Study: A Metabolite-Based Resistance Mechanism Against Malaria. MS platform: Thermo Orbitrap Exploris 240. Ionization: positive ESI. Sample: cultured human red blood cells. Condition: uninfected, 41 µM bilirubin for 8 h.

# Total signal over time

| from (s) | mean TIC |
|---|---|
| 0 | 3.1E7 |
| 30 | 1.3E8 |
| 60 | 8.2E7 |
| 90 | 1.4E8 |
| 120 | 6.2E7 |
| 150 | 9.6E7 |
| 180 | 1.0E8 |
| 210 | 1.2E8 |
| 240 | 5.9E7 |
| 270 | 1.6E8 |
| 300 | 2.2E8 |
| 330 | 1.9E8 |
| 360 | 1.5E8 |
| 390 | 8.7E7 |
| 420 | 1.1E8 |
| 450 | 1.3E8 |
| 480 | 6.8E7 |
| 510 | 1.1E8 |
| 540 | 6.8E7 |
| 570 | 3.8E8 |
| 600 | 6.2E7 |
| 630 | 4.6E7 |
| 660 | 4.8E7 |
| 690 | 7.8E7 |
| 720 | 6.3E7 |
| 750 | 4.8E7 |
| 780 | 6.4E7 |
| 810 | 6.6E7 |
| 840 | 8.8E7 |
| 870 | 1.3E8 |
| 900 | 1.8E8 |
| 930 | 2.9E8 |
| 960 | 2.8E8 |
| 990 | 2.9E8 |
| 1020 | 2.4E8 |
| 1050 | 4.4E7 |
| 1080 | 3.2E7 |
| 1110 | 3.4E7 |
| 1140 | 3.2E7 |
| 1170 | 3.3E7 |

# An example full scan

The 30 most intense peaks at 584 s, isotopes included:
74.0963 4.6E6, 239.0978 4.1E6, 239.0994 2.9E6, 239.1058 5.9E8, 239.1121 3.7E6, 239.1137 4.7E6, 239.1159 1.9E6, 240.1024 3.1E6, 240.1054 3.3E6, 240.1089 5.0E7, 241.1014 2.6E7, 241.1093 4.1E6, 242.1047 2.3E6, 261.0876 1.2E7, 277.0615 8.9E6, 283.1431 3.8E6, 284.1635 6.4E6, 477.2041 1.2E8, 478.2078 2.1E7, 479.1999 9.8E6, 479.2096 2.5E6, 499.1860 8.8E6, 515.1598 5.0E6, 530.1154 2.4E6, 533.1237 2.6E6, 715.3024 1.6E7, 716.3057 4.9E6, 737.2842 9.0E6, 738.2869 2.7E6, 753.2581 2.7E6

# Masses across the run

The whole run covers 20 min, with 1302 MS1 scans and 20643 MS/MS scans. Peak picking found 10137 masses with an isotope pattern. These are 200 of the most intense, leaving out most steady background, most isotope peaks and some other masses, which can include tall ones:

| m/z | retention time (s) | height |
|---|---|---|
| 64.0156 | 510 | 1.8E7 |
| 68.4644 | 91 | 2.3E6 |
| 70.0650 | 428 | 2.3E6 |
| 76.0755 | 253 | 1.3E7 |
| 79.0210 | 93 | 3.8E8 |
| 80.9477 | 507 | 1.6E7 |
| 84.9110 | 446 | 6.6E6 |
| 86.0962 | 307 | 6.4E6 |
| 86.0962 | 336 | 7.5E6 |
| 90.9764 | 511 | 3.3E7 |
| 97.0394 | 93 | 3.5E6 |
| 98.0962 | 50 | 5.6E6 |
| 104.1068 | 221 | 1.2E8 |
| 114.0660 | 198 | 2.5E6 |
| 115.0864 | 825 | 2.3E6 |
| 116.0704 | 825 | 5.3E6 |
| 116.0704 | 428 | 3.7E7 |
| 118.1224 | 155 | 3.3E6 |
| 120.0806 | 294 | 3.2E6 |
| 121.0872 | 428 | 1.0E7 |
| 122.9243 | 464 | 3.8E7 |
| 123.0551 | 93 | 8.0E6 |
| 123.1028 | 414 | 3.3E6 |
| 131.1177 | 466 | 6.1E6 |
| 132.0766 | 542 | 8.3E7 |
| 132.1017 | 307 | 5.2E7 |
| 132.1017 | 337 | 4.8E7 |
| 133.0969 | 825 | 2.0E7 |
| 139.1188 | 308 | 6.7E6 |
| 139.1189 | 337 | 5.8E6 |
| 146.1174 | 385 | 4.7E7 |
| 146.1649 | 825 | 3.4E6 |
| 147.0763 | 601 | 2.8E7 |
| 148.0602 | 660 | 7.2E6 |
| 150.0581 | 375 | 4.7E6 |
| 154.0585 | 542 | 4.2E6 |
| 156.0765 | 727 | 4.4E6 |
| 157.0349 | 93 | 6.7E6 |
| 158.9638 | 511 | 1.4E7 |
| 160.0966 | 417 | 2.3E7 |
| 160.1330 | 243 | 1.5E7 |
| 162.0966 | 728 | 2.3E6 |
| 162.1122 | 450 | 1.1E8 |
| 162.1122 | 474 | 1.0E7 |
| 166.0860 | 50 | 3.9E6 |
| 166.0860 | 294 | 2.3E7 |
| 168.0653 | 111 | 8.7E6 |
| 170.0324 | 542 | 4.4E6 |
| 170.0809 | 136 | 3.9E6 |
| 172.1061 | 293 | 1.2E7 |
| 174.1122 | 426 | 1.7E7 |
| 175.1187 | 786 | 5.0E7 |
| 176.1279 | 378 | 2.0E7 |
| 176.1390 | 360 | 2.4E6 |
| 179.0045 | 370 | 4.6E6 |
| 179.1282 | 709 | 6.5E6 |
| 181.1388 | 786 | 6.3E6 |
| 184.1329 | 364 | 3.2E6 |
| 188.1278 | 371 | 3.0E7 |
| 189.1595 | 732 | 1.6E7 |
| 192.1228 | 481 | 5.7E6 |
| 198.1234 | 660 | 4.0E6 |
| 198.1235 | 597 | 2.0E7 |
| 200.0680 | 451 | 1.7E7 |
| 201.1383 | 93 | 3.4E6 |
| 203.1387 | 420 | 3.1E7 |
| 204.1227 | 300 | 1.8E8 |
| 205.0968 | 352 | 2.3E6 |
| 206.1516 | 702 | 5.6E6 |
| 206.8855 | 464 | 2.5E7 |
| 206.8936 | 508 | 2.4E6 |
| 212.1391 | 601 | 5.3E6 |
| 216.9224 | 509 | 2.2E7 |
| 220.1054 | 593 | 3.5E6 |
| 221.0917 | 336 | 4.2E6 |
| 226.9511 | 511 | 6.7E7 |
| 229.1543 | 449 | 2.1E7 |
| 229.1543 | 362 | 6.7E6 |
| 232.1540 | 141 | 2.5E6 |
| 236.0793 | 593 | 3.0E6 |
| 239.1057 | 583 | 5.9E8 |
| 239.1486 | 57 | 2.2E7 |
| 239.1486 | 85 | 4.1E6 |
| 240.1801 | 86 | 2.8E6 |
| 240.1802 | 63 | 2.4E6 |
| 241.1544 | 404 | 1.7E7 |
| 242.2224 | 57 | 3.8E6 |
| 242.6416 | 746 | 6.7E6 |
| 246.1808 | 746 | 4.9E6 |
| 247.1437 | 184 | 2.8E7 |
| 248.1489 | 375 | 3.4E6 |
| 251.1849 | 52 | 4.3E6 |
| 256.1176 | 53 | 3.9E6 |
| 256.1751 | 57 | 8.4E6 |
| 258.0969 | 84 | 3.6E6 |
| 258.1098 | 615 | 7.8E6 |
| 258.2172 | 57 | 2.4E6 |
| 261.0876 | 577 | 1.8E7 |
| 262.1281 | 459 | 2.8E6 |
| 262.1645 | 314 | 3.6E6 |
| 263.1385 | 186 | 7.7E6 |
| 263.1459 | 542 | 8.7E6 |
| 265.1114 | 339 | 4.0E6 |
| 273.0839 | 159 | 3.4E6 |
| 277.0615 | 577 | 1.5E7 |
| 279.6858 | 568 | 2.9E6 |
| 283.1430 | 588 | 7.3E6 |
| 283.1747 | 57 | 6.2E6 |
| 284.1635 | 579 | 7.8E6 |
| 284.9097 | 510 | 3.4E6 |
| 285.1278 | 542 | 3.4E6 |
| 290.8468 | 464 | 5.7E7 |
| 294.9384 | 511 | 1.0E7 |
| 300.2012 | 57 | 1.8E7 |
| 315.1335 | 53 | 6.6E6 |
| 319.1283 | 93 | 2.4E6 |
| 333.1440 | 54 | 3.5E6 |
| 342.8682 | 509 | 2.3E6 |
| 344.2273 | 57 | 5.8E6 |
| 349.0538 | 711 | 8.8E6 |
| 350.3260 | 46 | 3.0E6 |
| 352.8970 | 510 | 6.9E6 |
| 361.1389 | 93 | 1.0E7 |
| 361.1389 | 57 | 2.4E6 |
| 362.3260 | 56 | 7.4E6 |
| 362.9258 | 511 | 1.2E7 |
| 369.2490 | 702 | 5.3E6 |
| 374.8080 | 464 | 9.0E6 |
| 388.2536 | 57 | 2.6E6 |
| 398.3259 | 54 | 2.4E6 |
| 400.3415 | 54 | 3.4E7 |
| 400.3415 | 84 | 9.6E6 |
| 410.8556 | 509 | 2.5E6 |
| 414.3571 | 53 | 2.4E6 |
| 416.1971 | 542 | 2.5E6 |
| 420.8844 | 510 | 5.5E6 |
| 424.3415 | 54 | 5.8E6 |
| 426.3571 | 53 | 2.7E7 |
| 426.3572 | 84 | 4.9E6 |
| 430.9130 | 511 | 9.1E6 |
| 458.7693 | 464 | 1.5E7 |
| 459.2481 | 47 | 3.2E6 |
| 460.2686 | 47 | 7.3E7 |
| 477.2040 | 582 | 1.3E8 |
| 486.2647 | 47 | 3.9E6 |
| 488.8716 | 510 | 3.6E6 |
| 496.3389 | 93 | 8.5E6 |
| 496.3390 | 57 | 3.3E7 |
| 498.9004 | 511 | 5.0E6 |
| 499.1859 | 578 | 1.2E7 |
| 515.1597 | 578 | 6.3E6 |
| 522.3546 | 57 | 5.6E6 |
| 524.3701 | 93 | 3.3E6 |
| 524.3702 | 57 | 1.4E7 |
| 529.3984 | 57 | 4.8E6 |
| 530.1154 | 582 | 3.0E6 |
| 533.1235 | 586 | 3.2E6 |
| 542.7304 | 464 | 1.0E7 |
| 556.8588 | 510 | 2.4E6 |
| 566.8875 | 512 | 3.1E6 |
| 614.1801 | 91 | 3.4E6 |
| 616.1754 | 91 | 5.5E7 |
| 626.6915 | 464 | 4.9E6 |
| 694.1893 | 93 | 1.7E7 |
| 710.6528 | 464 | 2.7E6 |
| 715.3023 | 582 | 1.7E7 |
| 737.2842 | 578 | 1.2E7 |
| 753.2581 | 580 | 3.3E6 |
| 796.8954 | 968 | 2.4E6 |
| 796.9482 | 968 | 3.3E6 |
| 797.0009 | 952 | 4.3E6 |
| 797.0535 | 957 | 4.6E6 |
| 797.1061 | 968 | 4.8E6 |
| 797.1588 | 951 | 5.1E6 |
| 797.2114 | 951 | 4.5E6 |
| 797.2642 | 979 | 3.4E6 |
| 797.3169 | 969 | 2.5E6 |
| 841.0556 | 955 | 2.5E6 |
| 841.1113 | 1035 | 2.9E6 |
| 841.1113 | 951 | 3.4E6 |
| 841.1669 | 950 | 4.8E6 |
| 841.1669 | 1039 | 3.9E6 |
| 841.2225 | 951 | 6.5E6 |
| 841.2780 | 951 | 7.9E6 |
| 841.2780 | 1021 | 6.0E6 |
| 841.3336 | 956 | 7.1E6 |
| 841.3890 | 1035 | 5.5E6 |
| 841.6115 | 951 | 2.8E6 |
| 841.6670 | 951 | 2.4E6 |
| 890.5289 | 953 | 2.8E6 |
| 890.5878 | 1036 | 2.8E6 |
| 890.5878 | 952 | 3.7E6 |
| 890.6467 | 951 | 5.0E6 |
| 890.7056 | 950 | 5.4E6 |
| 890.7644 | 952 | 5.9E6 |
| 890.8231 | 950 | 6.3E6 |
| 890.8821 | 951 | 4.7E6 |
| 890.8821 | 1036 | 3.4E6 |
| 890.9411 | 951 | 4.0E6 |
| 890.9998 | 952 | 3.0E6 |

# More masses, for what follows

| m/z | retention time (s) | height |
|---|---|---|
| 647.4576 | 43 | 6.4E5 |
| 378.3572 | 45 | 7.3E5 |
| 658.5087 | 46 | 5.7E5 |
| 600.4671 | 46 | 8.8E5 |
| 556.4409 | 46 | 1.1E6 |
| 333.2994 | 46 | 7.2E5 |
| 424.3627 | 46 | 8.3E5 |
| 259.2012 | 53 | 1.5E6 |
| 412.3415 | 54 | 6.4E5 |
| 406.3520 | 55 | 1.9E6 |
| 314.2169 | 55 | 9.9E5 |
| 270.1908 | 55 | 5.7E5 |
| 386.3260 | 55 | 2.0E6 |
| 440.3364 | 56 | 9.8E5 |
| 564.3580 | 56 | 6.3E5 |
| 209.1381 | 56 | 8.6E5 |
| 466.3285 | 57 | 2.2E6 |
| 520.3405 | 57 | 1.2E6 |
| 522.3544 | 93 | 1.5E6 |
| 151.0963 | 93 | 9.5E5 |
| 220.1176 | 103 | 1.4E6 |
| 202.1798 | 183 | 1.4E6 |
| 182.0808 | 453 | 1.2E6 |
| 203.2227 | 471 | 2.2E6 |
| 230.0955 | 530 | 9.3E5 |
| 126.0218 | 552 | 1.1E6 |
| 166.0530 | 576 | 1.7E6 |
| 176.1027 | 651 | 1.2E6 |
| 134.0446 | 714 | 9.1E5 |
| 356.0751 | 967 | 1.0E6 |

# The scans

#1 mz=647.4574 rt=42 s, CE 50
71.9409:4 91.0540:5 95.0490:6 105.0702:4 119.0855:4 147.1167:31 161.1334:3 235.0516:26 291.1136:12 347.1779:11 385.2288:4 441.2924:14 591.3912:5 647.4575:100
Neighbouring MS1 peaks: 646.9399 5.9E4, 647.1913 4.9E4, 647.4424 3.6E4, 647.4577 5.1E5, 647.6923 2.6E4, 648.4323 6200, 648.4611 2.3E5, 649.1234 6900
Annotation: [M+H]+ of C42H63O3P; best candidate, uncertain: Irgafos 168, CC(C)(C)c1ccc(OP(Oc2ccc(C(C)(C)C)cc2C(C)(C)C)Oc2ccc(C(C)(C)C)cc2C(C)(C)C)c(C(C)(C)C)c1. (p = 0.59). Class: Benzene and substituted derivatives.
Candidates for C42H63O3P [M+H]+, with the chance of each: Irgafos 168, CC(C)(C)c1ccc(OP(Oc2ccc(C(C)(C)C)cc2C(C)(C)C)Oc2ccc(C(C)(C)C)cc2C(C)(C)C)c(C(C)(C)C)c1: 0.59; tris(3,5-ditert-butylphenyl) phosphite, CC(C)(C)c1cc(OP(Oc2cc(C(C)(C)C)cc(C(C)(C)C)c2)Oc2cc(C(C)(C)C)cc(C(C)(C)C)c2)cc(C(C)(C)C)c1: 0.03; tris(2,5-ditert-butylphenyl) phosphite, CC(C)(C)c1ccc(C(C)(C)C)c(OP(Oc2cc(C(C)(C)C)ccc2C(C)(C)C)Oc2cc(C(C)(C)C)ccc2C(C)(C)C)c1: 0.03; none of these: 0.35
Peak formulas, by exact mass: 91.0540: C7H7+; 105.0702: C8H9+; 119.0855: C9H11+; 147.1167: C11H15+; 235.0516: C12H12O3P+; 291.1136: C16H20O3P+; 647.4575: C42H64O3P+ precursor

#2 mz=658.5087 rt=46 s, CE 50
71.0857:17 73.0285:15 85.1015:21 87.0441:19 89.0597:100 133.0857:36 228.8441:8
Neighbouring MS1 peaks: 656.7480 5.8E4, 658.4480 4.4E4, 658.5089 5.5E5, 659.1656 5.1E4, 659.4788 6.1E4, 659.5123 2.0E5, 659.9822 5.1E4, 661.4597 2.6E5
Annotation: Tentatively C13-Alcohol-10-ethoxylate, CCCCCCCCCCCCCOCCOCCOCCOCCOCCOCCOCCOCCOCCOCCO or a related isomer (C33H68O11, [M+NH4]+). (p = 0.51). Class: Organooxygen compounds.
Peak formulas, by exact mass: 71.0857: C5H11+; 73.0285: C3H5O2+; 85.1015: C6H13+; 87.0441: C4H7O2+; 89.0597: C4H9O2+; 133.0857: C6H13O3+

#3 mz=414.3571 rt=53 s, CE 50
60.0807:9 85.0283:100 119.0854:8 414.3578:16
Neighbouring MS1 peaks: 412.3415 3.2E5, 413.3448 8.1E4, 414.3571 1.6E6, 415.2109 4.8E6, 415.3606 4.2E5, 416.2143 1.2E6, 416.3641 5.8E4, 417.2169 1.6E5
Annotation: Lipid: CAR 17:0 (C24H47NO4, [M+H]+). The spectrum gives chain length, not branching or attachment site.
Peak formulas, by exact mass: 60.0807: C3H10N+; 85.0283: C4H5O2+; 119.0854: C9H11+; 414.3578: C24H48NO4+ precursor

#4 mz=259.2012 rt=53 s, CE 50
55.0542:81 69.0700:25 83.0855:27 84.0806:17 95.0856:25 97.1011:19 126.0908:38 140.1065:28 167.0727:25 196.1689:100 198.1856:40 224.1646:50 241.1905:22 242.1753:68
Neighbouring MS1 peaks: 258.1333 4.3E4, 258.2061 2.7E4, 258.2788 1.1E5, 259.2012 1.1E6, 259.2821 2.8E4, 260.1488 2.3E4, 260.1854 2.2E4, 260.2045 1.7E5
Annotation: Tentatively 12-(carbamoylamino)dodecanoic acid, NC(=O)NCCCCCCCCCCCC(=O)O or a related isomer (C13H26N2O3, [M+H]+). (p = 0.69). Class: Fatty Acyls.
Peak formulas, by exact mass: 55.0542: C4H7+; 69.0700: C5H9+; 83.0855: C6H11+; 84.0806: C5H10N+; 95.0856: C7H11+; 97.1011: C7H13+; 126.0908: C7H12NO+; 140.1065: C8H14NO+; 196.1689: C12H22NO+ loss of CH5NO2; 198.1856: C12H24NO+ loss of CH3NO2; 224.1646: C13H22NO2+ loss of H2O + NH3; 241.1905: C13H25N2O2+ loss of H2O; 242.1753: C13H24NO3+ loss of NH3

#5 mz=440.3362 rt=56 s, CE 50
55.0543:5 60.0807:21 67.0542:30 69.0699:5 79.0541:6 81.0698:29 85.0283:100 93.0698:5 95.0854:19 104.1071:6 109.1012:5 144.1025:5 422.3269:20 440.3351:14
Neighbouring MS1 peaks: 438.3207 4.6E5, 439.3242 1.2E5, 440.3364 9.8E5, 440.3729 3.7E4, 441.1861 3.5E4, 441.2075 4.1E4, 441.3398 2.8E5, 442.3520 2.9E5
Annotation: Lipid: CAR 18:2;O (C25H45NO5, [M+H]+).
Peak formulas, by exact mass: 55.0543: C4H7+; 60.0807: C3H10N+; 67.0542: C5H7+; 69.0699: C5H9+; 79.0541: C6H7+; 81.0698: C6H9+; 85.0283: C4H5O2+; 93.0698: C7H9+; 95.0854: C7H11+; 104.1071: C5H14NO+; 109.1012: C8H13+; 144.1025: C7H14NO2+; 422.3269: C25H44NO4+ loss of H2O; 440.3351: C25H46NO5+ precursor

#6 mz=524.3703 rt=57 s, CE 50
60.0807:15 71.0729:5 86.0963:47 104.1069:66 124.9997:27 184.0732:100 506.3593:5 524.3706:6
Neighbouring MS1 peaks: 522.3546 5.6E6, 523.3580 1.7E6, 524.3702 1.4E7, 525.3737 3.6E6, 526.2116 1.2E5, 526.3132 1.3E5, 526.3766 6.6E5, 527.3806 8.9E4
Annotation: Level 3: LPC 18:0 | C26H54NO7P | [M+H]+.
Peak formulas, by exact mass: 60.0807: C3H10N+; 86.0963: C5H12N+; 104.1069: C5H14NO+; 124.9997: C2H6O4P+; 184.0732: C5H15NO4P+; 506.3593: C26H53NO6P+ loss of H2O; 524.3706: C26H55NO7P+ precursor

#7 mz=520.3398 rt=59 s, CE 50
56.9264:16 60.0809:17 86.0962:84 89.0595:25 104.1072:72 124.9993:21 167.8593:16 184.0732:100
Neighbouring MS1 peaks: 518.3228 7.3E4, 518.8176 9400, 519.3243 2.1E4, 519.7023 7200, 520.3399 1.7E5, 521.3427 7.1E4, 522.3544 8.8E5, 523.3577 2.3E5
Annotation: Lipid: LPC 18:2 (C26H50NO7P, [M+H]+).
Peak formulas, by exact mass: 60.0809: C3H10N+; 86.0962: C5H12N+; 104.1072: C5H14NO+; 124.9993: C2H6O4P+; 184.0732: C5H15NO4P+

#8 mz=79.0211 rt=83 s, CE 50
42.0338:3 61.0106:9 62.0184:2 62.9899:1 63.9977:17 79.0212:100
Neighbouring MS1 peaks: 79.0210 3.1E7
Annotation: [M+H]+ of C2H6OS, probably Dimethyl sulfoxide, C[S+](C)[O-]. (p = 0.90).
Candidates for C2H6OS [M+H]+, with the chance of each: Dimethyl sulfoxide, C[S+](C)[O-]: 0.90; none of these: 0.10
Peak formulas, by exact mass: 61.0106: C2H5S+ loss of H2O; 62.9899: CH3OS+ loss of CH4; 79.0212: C2H7OS+ precursor

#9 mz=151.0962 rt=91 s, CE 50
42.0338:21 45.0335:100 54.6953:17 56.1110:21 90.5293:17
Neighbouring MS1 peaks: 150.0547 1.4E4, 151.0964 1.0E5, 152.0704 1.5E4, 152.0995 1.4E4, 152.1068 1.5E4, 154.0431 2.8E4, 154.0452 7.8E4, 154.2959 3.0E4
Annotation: [M+H]+ of C6H14O4; best candidate, uncertain: Triethylene glycol, OCCOCCOCCO. (p = 0.55). Class: Organooxygen compounds.
Candidates for C6H14O4 [M+H]+, with the chance of each: Triethylene glycol, OCCOCCOCCO: 0.55; none of these: 0.45
Peak formulas, by exact mass: 45.0335: C2H5O+

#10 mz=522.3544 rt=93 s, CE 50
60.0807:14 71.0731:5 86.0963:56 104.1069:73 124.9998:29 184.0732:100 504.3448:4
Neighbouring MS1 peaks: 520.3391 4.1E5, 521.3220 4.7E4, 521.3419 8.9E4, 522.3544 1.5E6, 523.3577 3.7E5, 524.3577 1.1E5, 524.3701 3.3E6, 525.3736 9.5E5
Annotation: Fragments are those of a lysophosphatidylcholine. Mass fits LPC 18:1, C26H52NO7P, as [M+H]+.
Peak formulas, by exact mass: 60.0807: C3H10N+; 86.0963: C5H12N+; 104.1069: C5H14NO+; 124.9998: C2H6O4P+; 184.0732: C5H15NO4P+; 504.3448: C26H51NO6P+ loss of H2O

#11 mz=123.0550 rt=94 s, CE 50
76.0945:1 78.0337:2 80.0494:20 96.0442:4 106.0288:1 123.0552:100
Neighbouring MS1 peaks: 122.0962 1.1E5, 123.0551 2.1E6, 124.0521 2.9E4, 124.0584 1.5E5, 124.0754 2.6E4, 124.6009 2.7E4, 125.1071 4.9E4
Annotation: [M+H]+ of C6H6N2O; probably Nicotinamide, NC(=O)c1cccnc1 or a near isomer. (p = 0.72). Class: Pyridines and derivatives.
Candidates for C6H6N2O [M+H]+, with the chance of each: Nicotinamide, NC(=O)c1cccnc1: 0.45; none of these: 0.55
Peak formulas, by exact mass: 78.0337: C5H4N+ loss of CH3NO; 80.0494: C5H6N+ loss of HNCO; 96.0442: C5H6NO+ loss of HCN; 106.0288: C6H4NO+ loss of NH3; 123.0552: C6H7N2O+ precursor

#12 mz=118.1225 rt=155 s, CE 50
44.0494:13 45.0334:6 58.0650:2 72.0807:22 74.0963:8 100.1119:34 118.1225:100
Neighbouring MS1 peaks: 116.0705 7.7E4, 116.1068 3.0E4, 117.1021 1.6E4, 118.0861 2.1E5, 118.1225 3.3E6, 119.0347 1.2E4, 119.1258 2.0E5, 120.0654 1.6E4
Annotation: Putatively N,N-Diethylethanolamine (C6H15NO, [M+H]+): CCN(CC)CCO.
Peak formulas, by exact mass: 44.0494: C2H6N+ loss of C4H10O; 45.0334: C2H5O+ loss of C4H11N; 72.0807: C4H10N+ loss of C2H6O; 74.0963: C4H12N+ loss of C2H4O; 100.1119: C6H14N+ loss of H2O; 118.1225: C6H16NO+ precursor

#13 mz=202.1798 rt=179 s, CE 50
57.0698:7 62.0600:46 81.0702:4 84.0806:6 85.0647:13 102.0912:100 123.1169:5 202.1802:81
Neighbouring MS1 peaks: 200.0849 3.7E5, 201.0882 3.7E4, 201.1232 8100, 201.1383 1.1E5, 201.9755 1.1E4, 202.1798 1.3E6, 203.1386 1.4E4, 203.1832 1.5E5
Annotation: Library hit: 4-Hydroxy-1-(2-hydroxyethyl)-2,2,6,6-tetramethylpiperidine; C11H23NO2; [M+H]+; CC1(C)CC(O)CC(C)(C)N1CCO.
Peak formulas, by exact mass: 57.0698: C4H9+; 62.0600: C2H8NO+; 81.0702: C6H9+; 84.0806: C5H10N+ tetrahydropyridinium (piperidine type); 85.0647: C5H9O+; 102.0912: C5H12NO+; 123.1169: C9H15+; 202.1802: C11H24NO2+ precursor

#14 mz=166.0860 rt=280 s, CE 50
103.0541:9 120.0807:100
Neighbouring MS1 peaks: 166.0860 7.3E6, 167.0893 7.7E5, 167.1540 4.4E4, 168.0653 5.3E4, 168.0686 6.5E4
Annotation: [M+H]+, C9H11NO2, NC(Cc1ccccc1)C(=O)O, Phenylalanine [level 2].
Peak formulas, by exact mass: 103.0541: C8H7+ loss of CH5NO2; 120.0807: C8H10N+ loss of CH2O2

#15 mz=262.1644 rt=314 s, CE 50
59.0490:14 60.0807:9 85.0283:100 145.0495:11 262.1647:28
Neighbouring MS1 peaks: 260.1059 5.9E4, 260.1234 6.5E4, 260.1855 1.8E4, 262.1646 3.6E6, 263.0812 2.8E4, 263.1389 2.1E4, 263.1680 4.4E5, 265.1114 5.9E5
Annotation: acylcarnitine; CAR 5:0;O; C12H23NO5; [M+H]+.
Peak formulas, by exact mass: 59.0490: C3H7O+; 60.0807: C3H10N+; 85.0283: C4H5O2+; 145.0495: C6H9O4+; 262.1647: C12H24NO5+ precursor

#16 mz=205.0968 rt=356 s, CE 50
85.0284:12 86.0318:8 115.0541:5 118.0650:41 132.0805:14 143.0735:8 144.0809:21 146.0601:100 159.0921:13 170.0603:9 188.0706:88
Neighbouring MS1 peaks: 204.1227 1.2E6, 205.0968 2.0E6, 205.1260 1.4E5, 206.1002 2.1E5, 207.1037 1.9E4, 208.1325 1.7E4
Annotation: [M+H]+, C11H12N2O2, NC(Cc1c[nH]c2ccccc12)C(=O)O, Tryptophan [level 2].
Peak formulas, by exact mass: 115.0541: C9H7+ loss of C2H6N2O2; 118.0650: C8H8N+ (piece *c1c[nH]c2ccccc12); 132.0805: C9H10N+ (piece *Cc1c[nH]c2ccccc12); 144.0809: C10H10N+ loss of CH3NO2; 146.0601: C9H8NO+ loss of C2H5NO; 159.0921: C10H11N2+ tryptophan immonium; 170.0603: C11H8NO+ loss of H2O + NH3; 188.0706: C11H10NO2+ loss of NH3

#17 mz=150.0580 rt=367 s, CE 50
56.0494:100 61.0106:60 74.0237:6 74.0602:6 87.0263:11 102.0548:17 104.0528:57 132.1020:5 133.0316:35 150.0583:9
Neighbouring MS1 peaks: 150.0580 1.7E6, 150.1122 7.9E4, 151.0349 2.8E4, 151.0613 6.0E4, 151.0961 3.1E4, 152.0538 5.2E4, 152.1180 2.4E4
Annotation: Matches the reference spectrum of Methionine. Formula C5H11NO2S, ion [M+H]+, structure CSCCC(N)C(=O)O.
Peak formulas, by exact mass: 56.0494: C3H6N+ loss of C2H6O2S; 61.0106: C2H5S+ loss of C3H7NO2; 74.0237: C2H4NO2+ loss of C3H8S; 74.0602: C3H8NO+ loss of C2H4OS; 87.0263: C4H7S+ loss of CH5NO2; 102.0548: C4H8NO2+ loss of CH4S; 104.0528: C4H10NS+ loss of CH2O2; 133.0316: C5H9O2S+ loss of NH3; 150.0583: C5H12NO2S+ precursor

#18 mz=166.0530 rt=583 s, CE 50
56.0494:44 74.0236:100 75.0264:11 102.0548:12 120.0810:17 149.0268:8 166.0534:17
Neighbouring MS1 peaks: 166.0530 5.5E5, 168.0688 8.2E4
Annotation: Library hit: Methionine sulfoxide; C5H11NO3S; [M+H]+; CS(=O)CCC(N)C(=O)O.
Peak formulas, by exact mass: 56.0494: C3H6N+; 74.0236: C2H4NO2+ loss of C3H8OS; 102.0548: C4H8NO2+ (piece *CCC(N)C(=O)O); 149.0268: C5H9O3S+ loss of NH3; 166.0534: C5H12NO3S+ precursor

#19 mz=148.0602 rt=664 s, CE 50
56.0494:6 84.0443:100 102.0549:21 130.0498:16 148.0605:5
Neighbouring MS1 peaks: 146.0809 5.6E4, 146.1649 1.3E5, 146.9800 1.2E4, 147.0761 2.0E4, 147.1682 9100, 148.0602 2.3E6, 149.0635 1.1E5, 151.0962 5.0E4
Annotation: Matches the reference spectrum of glutamic acid. Formula C5H9NO4, ion [M+H]+, structure NC(CCC(=O)O)C(=O)O. Compound class: Organic acids and derivatives / Carboxylic acids and derivatives.
Peak formulas, by exact mass: 56.0494: C3H6N+ loss of C2H4O4; 84.0443: C4H6NO+ loss of CH2O2 + H2O; 102.0549: C4H8NO2+ loss of CH2O2; 130.0498: C5H8NO3+ loss of H2O; 148.0605: C5H10NO4+ precursor

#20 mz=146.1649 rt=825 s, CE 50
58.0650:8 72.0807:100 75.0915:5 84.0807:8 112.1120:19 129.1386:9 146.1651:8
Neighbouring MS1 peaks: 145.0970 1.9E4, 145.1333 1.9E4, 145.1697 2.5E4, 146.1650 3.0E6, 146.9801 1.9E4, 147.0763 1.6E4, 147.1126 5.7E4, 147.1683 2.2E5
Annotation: [M+H]+, C7H19N3, NCCCCNCCCN, spermidine [level 2]. Belongs to Organonitrogen compounds.
Peak formulas, by exact mass: 58.0650: C3H8N+ loss of C4H12N2; 72.0807: C4H10N+ (piece *CCCCN); 75.0915: C3H11N2+ loss of C4H9N; 129.1386: C7H17N2+ loss of NH3; 146.1651: C7H20N3+ precursor

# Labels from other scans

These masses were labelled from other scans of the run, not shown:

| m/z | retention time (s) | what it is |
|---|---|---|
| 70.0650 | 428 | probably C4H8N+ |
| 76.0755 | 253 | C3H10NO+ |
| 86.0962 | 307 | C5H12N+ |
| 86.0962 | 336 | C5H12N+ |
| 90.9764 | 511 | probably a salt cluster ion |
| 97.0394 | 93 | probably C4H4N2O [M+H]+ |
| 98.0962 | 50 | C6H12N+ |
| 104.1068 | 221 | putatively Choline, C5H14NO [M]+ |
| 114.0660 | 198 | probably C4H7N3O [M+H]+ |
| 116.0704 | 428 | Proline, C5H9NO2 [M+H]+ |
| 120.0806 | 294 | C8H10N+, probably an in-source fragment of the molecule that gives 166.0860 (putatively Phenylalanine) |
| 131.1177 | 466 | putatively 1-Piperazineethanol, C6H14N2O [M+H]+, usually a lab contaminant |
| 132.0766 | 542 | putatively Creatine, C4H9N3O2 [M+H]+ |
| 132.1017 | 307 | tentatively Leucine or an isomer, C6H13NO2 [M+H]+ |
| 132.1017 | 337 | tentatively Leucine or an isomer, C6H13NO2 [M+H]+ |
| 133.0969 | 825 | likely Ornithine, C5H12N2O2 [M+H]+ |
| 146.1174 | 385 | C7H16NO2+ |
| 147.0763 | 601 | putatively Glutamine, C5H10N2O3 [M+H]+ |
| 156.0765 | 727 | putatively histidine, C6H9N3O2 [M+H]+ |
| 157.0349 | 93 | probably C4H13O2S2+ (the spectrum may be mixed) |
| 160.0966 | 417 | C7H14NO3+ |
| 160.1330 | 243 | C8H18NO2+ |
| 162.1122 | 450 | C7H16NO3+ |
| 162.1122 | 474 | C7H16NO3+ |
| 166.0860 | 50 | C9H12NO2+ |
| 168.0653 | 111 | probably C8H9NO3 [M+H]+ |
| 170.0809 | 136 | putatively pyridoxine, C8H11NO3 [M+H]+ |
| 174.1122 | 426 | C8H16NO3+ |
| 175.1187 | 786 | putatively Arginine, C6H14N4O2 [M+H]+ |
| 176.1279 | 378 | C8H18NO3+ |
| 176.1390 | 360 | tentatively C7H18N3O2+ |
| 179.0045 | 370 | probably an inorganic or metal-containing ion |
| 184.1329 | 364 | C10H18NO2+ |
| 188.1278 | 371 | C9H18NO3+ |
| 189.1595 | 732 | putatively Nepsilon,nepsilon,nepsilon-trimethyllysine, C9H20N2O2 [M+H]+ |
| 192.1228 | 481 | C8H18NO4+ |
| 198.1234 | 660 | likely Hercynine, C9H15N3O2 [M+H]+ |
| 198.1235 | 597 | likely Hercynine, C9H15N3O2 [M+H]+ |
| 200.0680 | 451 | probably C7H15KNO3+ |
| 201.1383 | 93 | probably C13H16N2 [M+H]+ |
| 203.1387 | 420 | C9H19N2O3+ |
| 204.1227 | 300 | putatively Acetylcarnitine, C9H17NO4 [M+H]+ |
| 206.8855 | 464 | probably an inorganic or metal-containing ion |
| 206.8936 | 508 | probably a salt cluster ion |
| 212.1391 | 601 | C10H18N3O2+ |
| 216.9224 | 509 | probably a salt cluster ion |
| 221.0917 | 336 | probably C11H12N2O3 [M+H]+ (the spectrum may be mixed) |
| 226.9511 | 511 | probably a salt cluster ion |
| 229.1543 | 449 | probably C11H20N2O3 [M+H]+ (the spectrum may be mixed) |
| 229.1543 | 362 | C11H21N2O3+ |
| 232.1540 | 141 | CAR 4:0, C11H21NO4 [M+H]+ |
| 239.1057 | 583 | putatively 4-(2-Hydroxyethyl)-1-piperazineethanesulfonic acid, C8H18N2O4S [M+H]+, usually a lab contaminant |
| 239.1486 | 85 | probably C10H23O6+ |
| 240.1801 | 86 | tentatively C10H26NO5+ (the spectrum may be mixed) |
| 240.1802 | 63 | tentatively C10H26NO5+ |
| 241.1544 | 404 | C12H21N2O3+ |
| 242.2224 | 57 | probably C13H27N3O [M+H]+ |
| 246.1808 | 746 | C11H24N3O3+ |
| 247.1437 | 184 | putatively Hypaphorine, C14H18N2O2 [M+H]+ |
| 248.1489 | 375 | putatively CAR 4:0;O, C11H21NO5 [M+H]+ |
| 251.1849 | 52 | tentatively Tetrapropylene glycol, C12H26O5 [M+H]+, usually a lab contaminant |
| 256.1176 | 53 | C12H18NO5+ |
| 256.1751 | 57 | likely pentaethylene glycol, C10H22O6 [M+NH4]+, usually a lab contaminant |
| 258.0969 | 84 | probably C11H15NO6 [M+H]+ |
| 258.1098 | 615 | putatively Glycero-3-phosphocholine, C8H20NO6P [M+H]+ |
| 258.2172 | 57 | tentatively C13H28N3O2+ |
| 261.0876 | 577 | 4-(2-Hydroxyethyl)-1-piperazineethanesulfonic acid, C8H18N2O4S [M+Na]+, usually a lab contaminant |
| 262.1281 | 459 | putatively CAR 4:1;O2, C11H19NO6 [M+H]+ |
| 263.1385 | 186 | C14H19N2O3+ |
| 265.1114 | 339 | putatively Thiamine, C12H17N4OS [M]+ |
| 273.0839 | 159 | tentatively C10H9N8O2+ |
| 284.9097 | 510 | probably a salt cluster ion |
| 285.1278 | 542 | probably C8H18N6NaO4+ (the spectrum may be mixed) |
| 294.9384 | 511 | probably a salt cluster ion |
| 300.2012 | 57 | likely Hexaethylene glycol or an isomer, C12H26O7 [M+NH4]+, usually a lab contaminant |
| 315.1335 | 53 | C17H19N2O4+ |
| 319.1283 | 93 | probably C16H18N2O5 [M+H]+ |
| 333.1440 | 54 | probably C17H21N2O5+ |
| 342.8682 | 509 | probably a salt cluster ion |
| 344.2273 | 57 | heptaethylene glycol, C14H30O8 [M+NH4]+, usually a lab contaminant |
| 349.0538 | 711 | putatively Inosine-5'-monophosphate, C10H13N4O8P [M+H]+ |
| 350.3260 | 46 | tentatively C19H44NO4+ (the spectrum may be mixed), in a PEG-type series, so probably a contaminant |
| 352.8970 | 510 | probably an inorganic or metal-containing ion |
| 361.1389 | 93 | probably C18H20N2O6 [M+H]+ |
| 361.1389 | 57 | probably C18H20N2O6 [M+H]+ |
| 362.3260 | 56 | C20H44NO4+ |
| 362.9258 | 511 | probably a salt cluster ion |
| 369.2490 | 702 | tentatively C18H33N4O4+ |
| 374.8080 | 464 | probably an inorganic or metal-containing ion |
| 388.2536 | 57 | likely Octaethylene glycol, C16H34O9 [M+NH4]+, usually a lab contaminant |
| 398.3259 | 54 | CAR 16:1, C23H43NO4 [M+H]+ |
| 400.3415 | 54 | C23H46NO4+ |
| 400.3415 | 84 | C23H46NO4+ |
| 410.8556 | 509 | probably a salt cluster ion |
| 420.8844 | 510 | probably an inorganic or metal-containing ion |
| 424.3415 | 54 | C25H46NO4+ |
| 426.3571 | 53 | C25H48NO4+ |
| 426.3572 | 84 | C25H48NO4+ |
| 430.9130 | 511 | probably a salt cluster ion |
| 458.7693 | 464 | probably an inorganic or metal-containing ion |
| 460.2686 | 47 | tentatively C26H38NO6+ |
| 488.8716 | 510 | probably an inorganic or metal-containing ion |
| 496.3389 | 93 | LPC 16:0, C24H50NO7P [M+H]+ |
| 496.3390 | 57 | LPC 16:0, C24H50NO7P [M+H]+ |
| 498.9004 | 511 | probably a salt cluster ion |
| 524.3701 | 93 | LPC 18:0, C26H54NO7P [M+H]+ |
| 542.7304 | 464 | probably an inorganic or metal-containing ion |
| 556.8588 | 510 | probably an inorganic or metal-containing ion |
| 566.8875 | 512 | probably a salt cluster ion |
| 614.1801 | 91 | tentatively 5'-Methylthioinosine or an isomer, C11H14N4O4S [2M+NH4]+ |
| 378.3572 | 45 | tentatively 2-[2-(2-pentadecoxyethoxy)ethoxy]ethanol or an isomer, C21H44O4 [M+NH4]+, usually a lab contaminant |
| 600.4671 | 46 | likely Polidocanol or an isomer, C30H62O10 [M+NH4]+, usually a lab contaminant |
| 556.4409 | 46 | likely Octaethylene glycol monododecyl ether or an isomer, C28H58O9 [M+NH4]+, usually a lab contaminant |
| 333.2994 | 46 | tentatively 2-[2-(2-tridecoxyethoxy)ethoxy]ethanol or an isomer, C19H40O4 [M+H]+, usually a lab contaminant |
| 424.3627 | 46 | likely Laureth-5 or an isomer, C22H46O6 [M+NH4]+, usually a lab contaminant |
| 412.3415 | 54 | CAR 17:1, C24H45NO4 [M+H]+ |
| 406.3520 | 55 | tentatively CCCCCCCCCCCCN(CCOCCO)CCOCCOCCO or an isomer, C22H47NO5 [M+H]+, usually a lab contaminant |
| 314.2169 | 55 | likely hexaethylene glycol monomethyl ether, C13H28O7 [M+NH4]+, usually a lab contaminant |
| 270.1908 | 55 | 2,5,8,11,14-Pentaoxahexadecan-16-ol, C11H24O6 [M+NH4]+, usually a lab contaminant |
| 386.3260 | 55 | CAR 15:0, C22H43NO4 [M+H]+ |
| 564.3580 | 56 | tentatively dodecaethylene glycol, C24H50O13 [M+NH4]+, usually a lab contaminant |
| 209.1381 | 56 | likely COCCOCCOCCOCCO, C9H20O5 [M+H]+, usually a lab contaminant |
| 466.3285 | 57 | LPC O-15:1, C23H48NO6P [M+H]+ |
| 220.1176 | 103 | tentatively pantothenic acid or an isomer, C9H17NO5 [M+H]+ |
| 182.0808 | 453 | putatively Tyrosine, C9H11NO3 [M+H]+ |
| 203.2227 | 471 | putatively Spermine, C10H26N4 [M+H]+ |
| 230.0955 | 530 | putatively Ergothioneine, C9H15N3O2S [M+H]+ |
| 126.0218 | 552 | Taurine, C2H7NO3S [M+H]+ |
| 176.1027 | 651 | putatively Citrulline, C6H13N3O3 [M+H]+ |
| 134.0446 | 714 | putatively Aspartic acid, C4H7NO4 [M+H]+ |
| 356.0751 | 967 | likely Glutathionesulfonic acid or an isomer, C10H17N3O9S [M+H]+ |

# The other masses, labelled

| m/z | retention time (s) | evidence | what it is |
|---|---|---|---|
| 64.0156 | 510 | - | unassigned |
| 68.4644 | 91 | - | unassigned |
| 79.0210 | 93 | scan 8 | likely Dimethyl sulfoxide, C2H6OS [M+H]+, usually a lab contaminant |
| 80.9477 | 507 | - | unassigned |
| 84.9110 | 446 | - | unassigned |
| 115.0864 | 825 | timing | probably [M+H-H2O]+ of the molecule that gives 133.0969 (likely Ornithine) |
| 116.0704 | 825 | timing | probably [M+H-NH3]+ of the molecule that gives 133.0969 (likely Ornithine) |
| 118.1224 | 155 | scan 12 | putatively N,N-Diethylethanolamine, C6H15NO [M+H]+, usually a lab contaminant |
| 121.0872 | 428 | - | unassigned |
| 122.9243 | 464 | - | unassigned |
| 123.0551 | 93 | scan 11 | likely Nicotinamide or an isomer, C6H6N2O [M+H]+ |
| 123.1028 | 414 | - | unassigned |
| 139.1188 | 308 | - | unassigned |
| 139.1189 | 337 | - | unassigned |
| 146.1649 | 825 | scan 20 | putatively spermidine, C7H19N3 [M+H]+ |
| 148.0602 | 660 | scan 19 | putatively glutamic acid, C5H9NO4 [M+H]+ |
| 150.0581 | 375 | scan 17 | putatively Methionine, C5H11NO2S [M+H]+ |
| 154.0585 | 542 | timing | probably [M+Na]+ of the molecule that gives 132.0766 (putatively Creatine) |
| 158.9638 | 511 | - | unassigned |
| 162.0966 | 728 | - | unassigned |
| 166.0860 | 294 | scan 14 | putatively Phenylalanine, C9H11NO2 [M+H]+ |
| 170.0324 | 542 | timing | probably [M+K]+ of the molecule that gives 132.0766 (putatively Creatine) |
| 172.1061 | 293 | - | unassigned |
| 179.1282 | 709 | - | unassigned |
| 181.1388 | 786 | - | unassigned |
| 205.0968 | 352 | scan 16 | putatively Tryptophan, C11H12N2O2 [M+H]+ |
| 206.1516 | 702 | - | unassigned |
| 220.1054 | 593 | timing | probably [M+Na]+ of the molecule that gives 198.1235 (likely Hercynine) |
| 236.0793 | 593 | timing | probably [M+K]+ of the molecule that gives 198.1235 (likely Hercynine) |
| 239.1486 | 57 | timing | probably [M+H]+ of the molecule that gives 256.1751 (likely pentaethylene glycol), usually a lab contaminant |
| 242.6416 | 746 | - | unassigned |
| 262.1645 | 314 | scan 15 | CAR 5:0;O, C12H23NO5 [M+H]+ |
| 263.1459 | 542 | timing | probably [2M+H]+ of the molecule that gives 132.0766 (putatively Creatine) |
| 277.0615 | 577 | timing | probably [M+K]+ of the molecule that gives 261.0876 (C8H18N2O4S), usually a lab contaminant |
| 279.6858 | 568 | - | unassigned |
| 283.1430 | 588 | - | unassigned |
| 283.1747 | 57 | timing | probably [M+H]+ of the molecule that gives 300.2012 (likely Hexaethylene glycol or an isomer), usually a lab contaminant |
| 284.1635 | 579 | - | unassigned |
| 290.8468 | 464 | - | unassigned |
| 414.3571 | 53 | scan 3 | CAR 17:0, C24H47NO4 [M+H]+ |
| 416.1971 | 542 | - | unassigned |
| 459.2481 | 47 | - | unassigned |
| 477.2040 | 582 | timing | probably [2M+H]+ of the molecule that gives 239.1057 (C8H18N2O4S), usually a lab contaminant |
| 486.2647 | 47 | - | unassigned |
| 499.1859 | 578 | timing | probably [2M+Na]+ of the molecule that gives 261.0876 (C8H18N2O4S), usually a lab contaminant |
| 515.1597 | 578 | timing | probably [2M+K]+ of the molecule that gives 261.0876 (C8H18N2O4S), usually a lab contaminant |
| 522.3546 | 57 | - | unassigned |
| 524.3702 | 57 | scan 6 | LPC 18:0, C26H54NO7P [M+H]+ |
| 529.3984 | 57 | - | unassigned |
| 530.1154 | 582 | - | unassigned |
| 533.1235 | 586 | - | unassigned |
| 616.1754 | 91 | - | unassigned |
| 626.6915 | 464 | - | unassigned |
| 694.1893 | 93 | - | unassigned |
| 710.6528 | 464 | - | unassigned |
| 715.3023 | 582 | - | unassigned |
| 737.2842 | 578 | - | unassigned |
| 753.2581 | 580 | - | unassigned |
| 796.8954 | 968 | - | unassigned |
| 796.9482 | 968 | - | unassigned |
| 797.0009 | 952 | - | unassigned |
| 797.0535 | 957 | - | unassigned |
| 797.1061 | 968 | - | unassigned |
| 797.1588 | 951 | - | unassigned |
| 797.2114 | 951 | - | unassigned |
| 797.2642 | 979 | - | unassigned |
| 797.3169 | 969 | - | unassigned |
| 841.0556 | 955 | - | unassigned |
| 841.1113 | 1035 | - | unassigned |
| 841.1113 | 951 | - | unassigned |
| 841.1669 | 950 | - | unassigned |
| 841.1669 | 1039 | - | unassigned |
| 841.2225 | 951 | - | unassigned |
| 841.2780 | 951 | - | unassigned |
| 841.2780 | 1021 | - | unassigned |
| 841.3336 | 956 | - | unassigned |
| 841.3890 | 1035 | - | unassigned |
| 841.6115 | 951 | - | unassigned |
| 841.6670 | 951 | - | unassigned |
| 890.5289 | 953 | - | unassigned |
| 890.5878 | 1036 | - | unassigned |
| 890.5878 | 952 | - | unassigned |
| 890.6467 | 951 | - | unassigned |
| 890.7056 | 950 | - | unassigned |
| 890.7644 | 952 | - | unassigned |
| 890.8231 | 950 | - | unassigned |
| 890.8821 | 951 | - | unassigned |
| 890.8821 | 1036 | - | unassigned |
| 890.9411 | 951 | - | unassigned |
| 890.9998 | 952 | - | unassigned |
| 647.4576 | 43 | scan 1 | tentatively Irgafos 168, C42H63O3P [M+H]+, usually a lab contaminant |
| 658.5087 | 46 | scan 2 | tentatively C13-Alcohol-10-ethoxylate or an isomer, C33H68O11 [M+NH4]+, usually a lab contaminant |
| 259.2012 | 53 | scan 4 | tentatively 12-(carbamoylamino)dodecanoic acid or an isomer, C13H26N2O3 [M+H]+ |
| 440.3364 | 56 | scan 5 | CAR 18:2;O, C25H45NO5 [M+H]+ |
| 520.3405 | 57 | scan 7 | LPC 18:2, C26H50NO7P [M+H]+ |
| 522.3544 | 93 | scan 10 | LPC 18:1, C26H52NO7P [M+H]+ |
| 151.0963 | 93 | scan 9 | tentatively Triethylene glycol, C6H14O4 [M+H]+, usually a lab contaminant |
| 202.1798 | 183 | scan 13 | putatively 4-Hydroxy-1-(2-hydroxyethyl)-2,2,6,6-tetramethylpiperidine, C11H23NO2 [M+H]+, usually a lab contaminant |
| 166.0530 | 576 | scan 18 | putatively Methionine sulfoxide, C5H11NO3S [M+H]+ |

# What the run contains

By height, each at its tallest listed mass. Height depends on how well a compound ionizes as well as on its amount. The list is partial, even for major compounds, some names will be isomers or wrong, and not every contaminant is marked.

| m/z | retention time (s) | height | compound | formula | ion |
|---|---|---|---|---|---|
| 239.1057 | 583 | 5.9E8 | putatively 4-(2-Hydroxyethyl)-1-piperazineethanesulfonic acid, usually a lab contaminant | C8H18N2O4S | [M+H]+ |
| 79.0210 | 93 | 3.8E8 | likely Dimethyl sulfoxide, usually a lab contaminant | C2H6OS | [M+H]+ |
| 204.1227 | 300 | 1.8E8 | putatively Acetylcarnitine | C9H17NO4 | [M+H]+ |
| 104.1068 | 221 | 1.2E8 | putatively Choline | C5H14NO | [M]+ |
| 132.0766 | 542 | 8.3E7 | putatively Creatine | C4H9N3O2 | [M+H]+ |
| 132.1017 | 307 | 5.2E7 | tentatively Leucine or an isomer | C6H13NO2 | [M+H]+ |
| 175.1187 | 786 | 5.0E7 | putatively Arginine | C6H14N4O2 | [M+H]+ |
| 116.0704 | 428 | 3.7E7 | Proline | C5H9NO2 | [M+H]+ |
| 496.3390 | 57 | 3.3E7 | LPC 16:0 | C24H50NO7P | [M+H]+ |
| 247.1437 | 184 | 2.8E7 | putatively Hypaphorine | C14H18N2O2 | [M+H]+ |
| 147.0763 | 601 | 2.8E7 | putatively Glutamine | C5H10N2O3 | [M+H]+ |
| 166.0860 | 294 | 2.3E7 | putatively Phenylalanine | C9H11NO2 | [M+H]+ |
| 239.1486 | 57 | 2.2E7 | likely pentaethylene glycol, usually a lab contaminant | C10H22O6 | probably [M+H]+ |
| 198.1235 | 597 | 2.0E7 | likely Hercynine | C9H15N3O2 | [M+H]+ |
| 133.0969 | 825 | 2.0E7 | likely Ornithine | C5H12N2O2 | [M+H]+ |
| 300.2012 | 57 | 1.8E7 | likely Hexaethylene glycol or an isomer, usually a lab contaminant | C12H26O7 | [M+NH4]+ |
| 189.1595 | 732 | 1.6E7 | putatively Nepsilon,nepsilon,nepsilon-trimethyllysine | C9H20N2O2 | [M+H]+ |
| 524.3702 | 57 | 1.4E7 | LPC 18:0 | C26H54NO7P | [M+H]+ |
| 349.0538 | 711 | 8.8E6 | putatively Inosine-5'-monophosphate | C10H13N4O8P | [M+H]+ |
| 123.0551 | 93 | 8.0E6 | likely Nicotinamide or an isomer | C6H6N2O | [M+H]+ |
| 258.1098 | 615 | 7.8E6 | putatively Glycero-3-phosphocholine | C8H20NO6P | [M+H]+ |
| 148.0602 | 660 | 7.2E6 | putatively glutamic acid | C5H9NO4 | [M+H]+ |
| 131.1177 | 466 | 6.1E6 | putatively 1-Piperazineethanol, usually a lab contaminant | C6H14N2O | [M+H]+ |
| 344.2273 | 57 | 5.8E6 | heptaethylene glycol, usually a lab contaminant | C14H30O8 | [M+NH4]+ |
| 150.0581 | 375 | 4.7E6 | putatively Methionine | C5H11NO2S | [M+H]+ |
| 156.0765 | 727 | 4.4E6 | putatively histidine | C6H9N3O2 | [M+H]+ |
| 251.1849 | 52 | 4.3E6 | tentatively Tetrapropylene glycol, usually a lab contaminant | C12H26O5 | [M+H]+ |
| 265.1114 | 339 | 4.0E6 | putatively Thiamine | C12H17N4OS | [M]+ |
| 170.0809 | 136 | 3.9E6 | putatively pyridoxine | C8H11NO3 | [M+H]+ |
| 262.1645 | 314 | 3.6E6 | CAR 5:0;O | C12H23NO5 | [M+H]+ |
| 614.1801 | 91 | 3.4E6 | tentatively 5'-Methylthioinosine or an isomer | C11H14N4O4S | [2M+NH4]+ |
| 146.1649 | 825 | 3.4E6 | putatively spermidine | C7H19N3 | [M+H]+ |
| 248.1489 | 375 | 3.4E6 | putatively CAR 4:0;O | C11H21NO5 | [M+H]+ |
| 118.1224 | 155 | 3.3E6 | putatively N,N-Diethylethanolamine, usually a lab contaminant | C6H15NO | [M+H]+ |
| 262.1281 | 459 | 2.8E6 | putatively CAR 4:1;O2 | C11H19NO6 | [M+H]+ |
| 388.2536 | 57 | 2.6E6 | likely Octaethylene glycol, usually a lab contaminant | C16H34O9 | [M+NH4]+ |
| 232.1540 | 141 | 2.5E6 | CAR 4:0 | C11H21NO4 | [M+H]+ |
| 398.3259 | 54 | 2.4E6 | CAR 16:1 | C23H43NO4 | [M+H]+ |
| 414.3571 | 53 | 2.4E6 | CAR 17:0 | C24H47NO4 | [M+H]+ |
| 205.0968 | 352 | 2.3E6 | putatively Tryptophan | C11H12N2O2 | [M+H]+ |
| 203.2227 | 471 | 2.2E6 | putatively Spermine | C10H26N4 | [M+H]+ |
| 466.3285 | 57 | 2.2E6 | LPC O-15:1 | C23H48NO6P | [M+H]+ |
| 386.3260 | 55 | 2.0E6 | CAR 15:0 | C22H43NO4 | [M+H]+ |
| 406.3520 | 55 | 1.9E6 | tentatively CCCCCCCCCCCCN(CCOCCO)CCOCCOCCO or an isomer, usually a lab contaminant | C22H47NO5 | [M+H]+ |
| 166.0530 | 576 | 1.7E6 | putatively Methionine sulfoxide | C5H11NO3S | [M+H]+ |
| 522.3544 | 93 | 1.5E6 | LPC 18:1 | C26H52NO7P | [M+H]+ |
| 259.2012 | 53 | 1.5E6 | tentatively 12-(carbamoylamino)dodecanoic acid or an isomer | C13H26N2O3 | [M+H]+ |
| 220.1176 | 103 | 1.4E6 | tentatively pantothenic acid or an isomer | C9H17NO5 | [M+H]+ |
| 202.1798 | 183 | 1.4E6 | putatively 4-Hydroxy-1-(2-hydroxyethyl)-2,2,6,6-tetramethylpiperidine, usually a lab contaminant | C11H23NO2 | [M+H]+ |
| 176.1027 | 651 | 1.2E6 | putatively Citrulline | C6H13N3O3 | [M+H]+ |
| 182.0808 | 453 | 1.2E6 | putatively Tyrosine | C9H11NO3 | [M+H]+ |
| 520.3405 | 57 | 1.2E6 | LPC 18:2 | C26H50NO7P | [M+H]+ |
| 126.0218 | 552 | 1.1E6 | Taurine | C2H7NO3S | [M+H]+ |
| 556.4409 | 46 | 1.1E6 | likely Octaethylene glycol monododecyl ether or an isomer, usually a lab contaminant | C28H58O9 | [M+NH4]+ |
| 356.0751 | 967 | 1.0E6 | likely Glutathionesulfonic acid or an isomer | C10H17N3O9S | [M+H]+ |
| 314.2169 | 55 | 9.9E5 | likely hexaethylene glycol monomethyl ether, usually a lab contaminant | C13H28O7 | [M+NH4]+ |
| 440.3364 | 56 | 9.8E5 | CAR 18:2;O | C25H45NO5 | [M+H]+ |
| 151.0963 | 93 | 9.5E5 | tentatively Triethylene glycol, usually a lab contaminant | C6H14O4 | [M+H]+ |
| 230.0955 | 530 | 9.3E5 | putatively Ergothioneine | C9H15N3O2S | [M+H]+ |
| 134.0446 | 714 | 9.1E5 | putatively Aspartic acid | C4H7NO4 | [M+H]+ |
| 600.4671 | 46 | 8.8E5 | likely Polidocanol or an isomer, usually a lab contaminant | C30H62O10 | [M+NH4]+ |
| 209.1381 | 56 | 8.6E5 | likely COCCOCCOCCOCCO, usually a lab contaminant | C9H20O5 | [M+H]+ |
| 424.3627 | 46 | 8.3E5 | likely Laureth-5 or an isomer, usually a lab contaminant | C22H46O6 | [M+NH4]+ |
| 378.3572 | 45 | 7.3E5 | tentatively 2-[2-(2-pentadecoxyethoxy)ethoxy]ethanol or an isomer, usually a lab contaminant | C21H44O4 | [M+NH4]+ |
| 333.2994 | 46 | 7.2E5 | tentatively 2-[2-(2-tridecoxyethoxy)ethoxy]ethanol or an isomer, usually a lab contaminant | C19H40O4 | [M+H]+ |
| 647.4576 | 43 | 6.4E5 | tentatively Irgafos 168, usually a lab contaminant | C42H63O3P | [M+H]+ |
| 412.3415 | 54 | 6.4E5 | CAR 17:1 | C24H45NO4 | [M+H]+ |
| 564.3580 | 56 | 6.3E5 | tentatively dodecaethylene glycol, usually a lab contaminant | C24H50O13 | [M+NH4]+ |
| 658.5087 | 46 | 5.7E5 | tentatively C13-Alcohol-10-ethoxylate or an isomer, usually a lab contaminant | C33H68O11 | [M+NH4]+ |
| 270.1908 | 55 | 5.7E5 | 2,5,8,11,14-Pentaoxahexadecan-16-ol, usually a lab contaminant | C11H24O6 | [M+NH4]+ |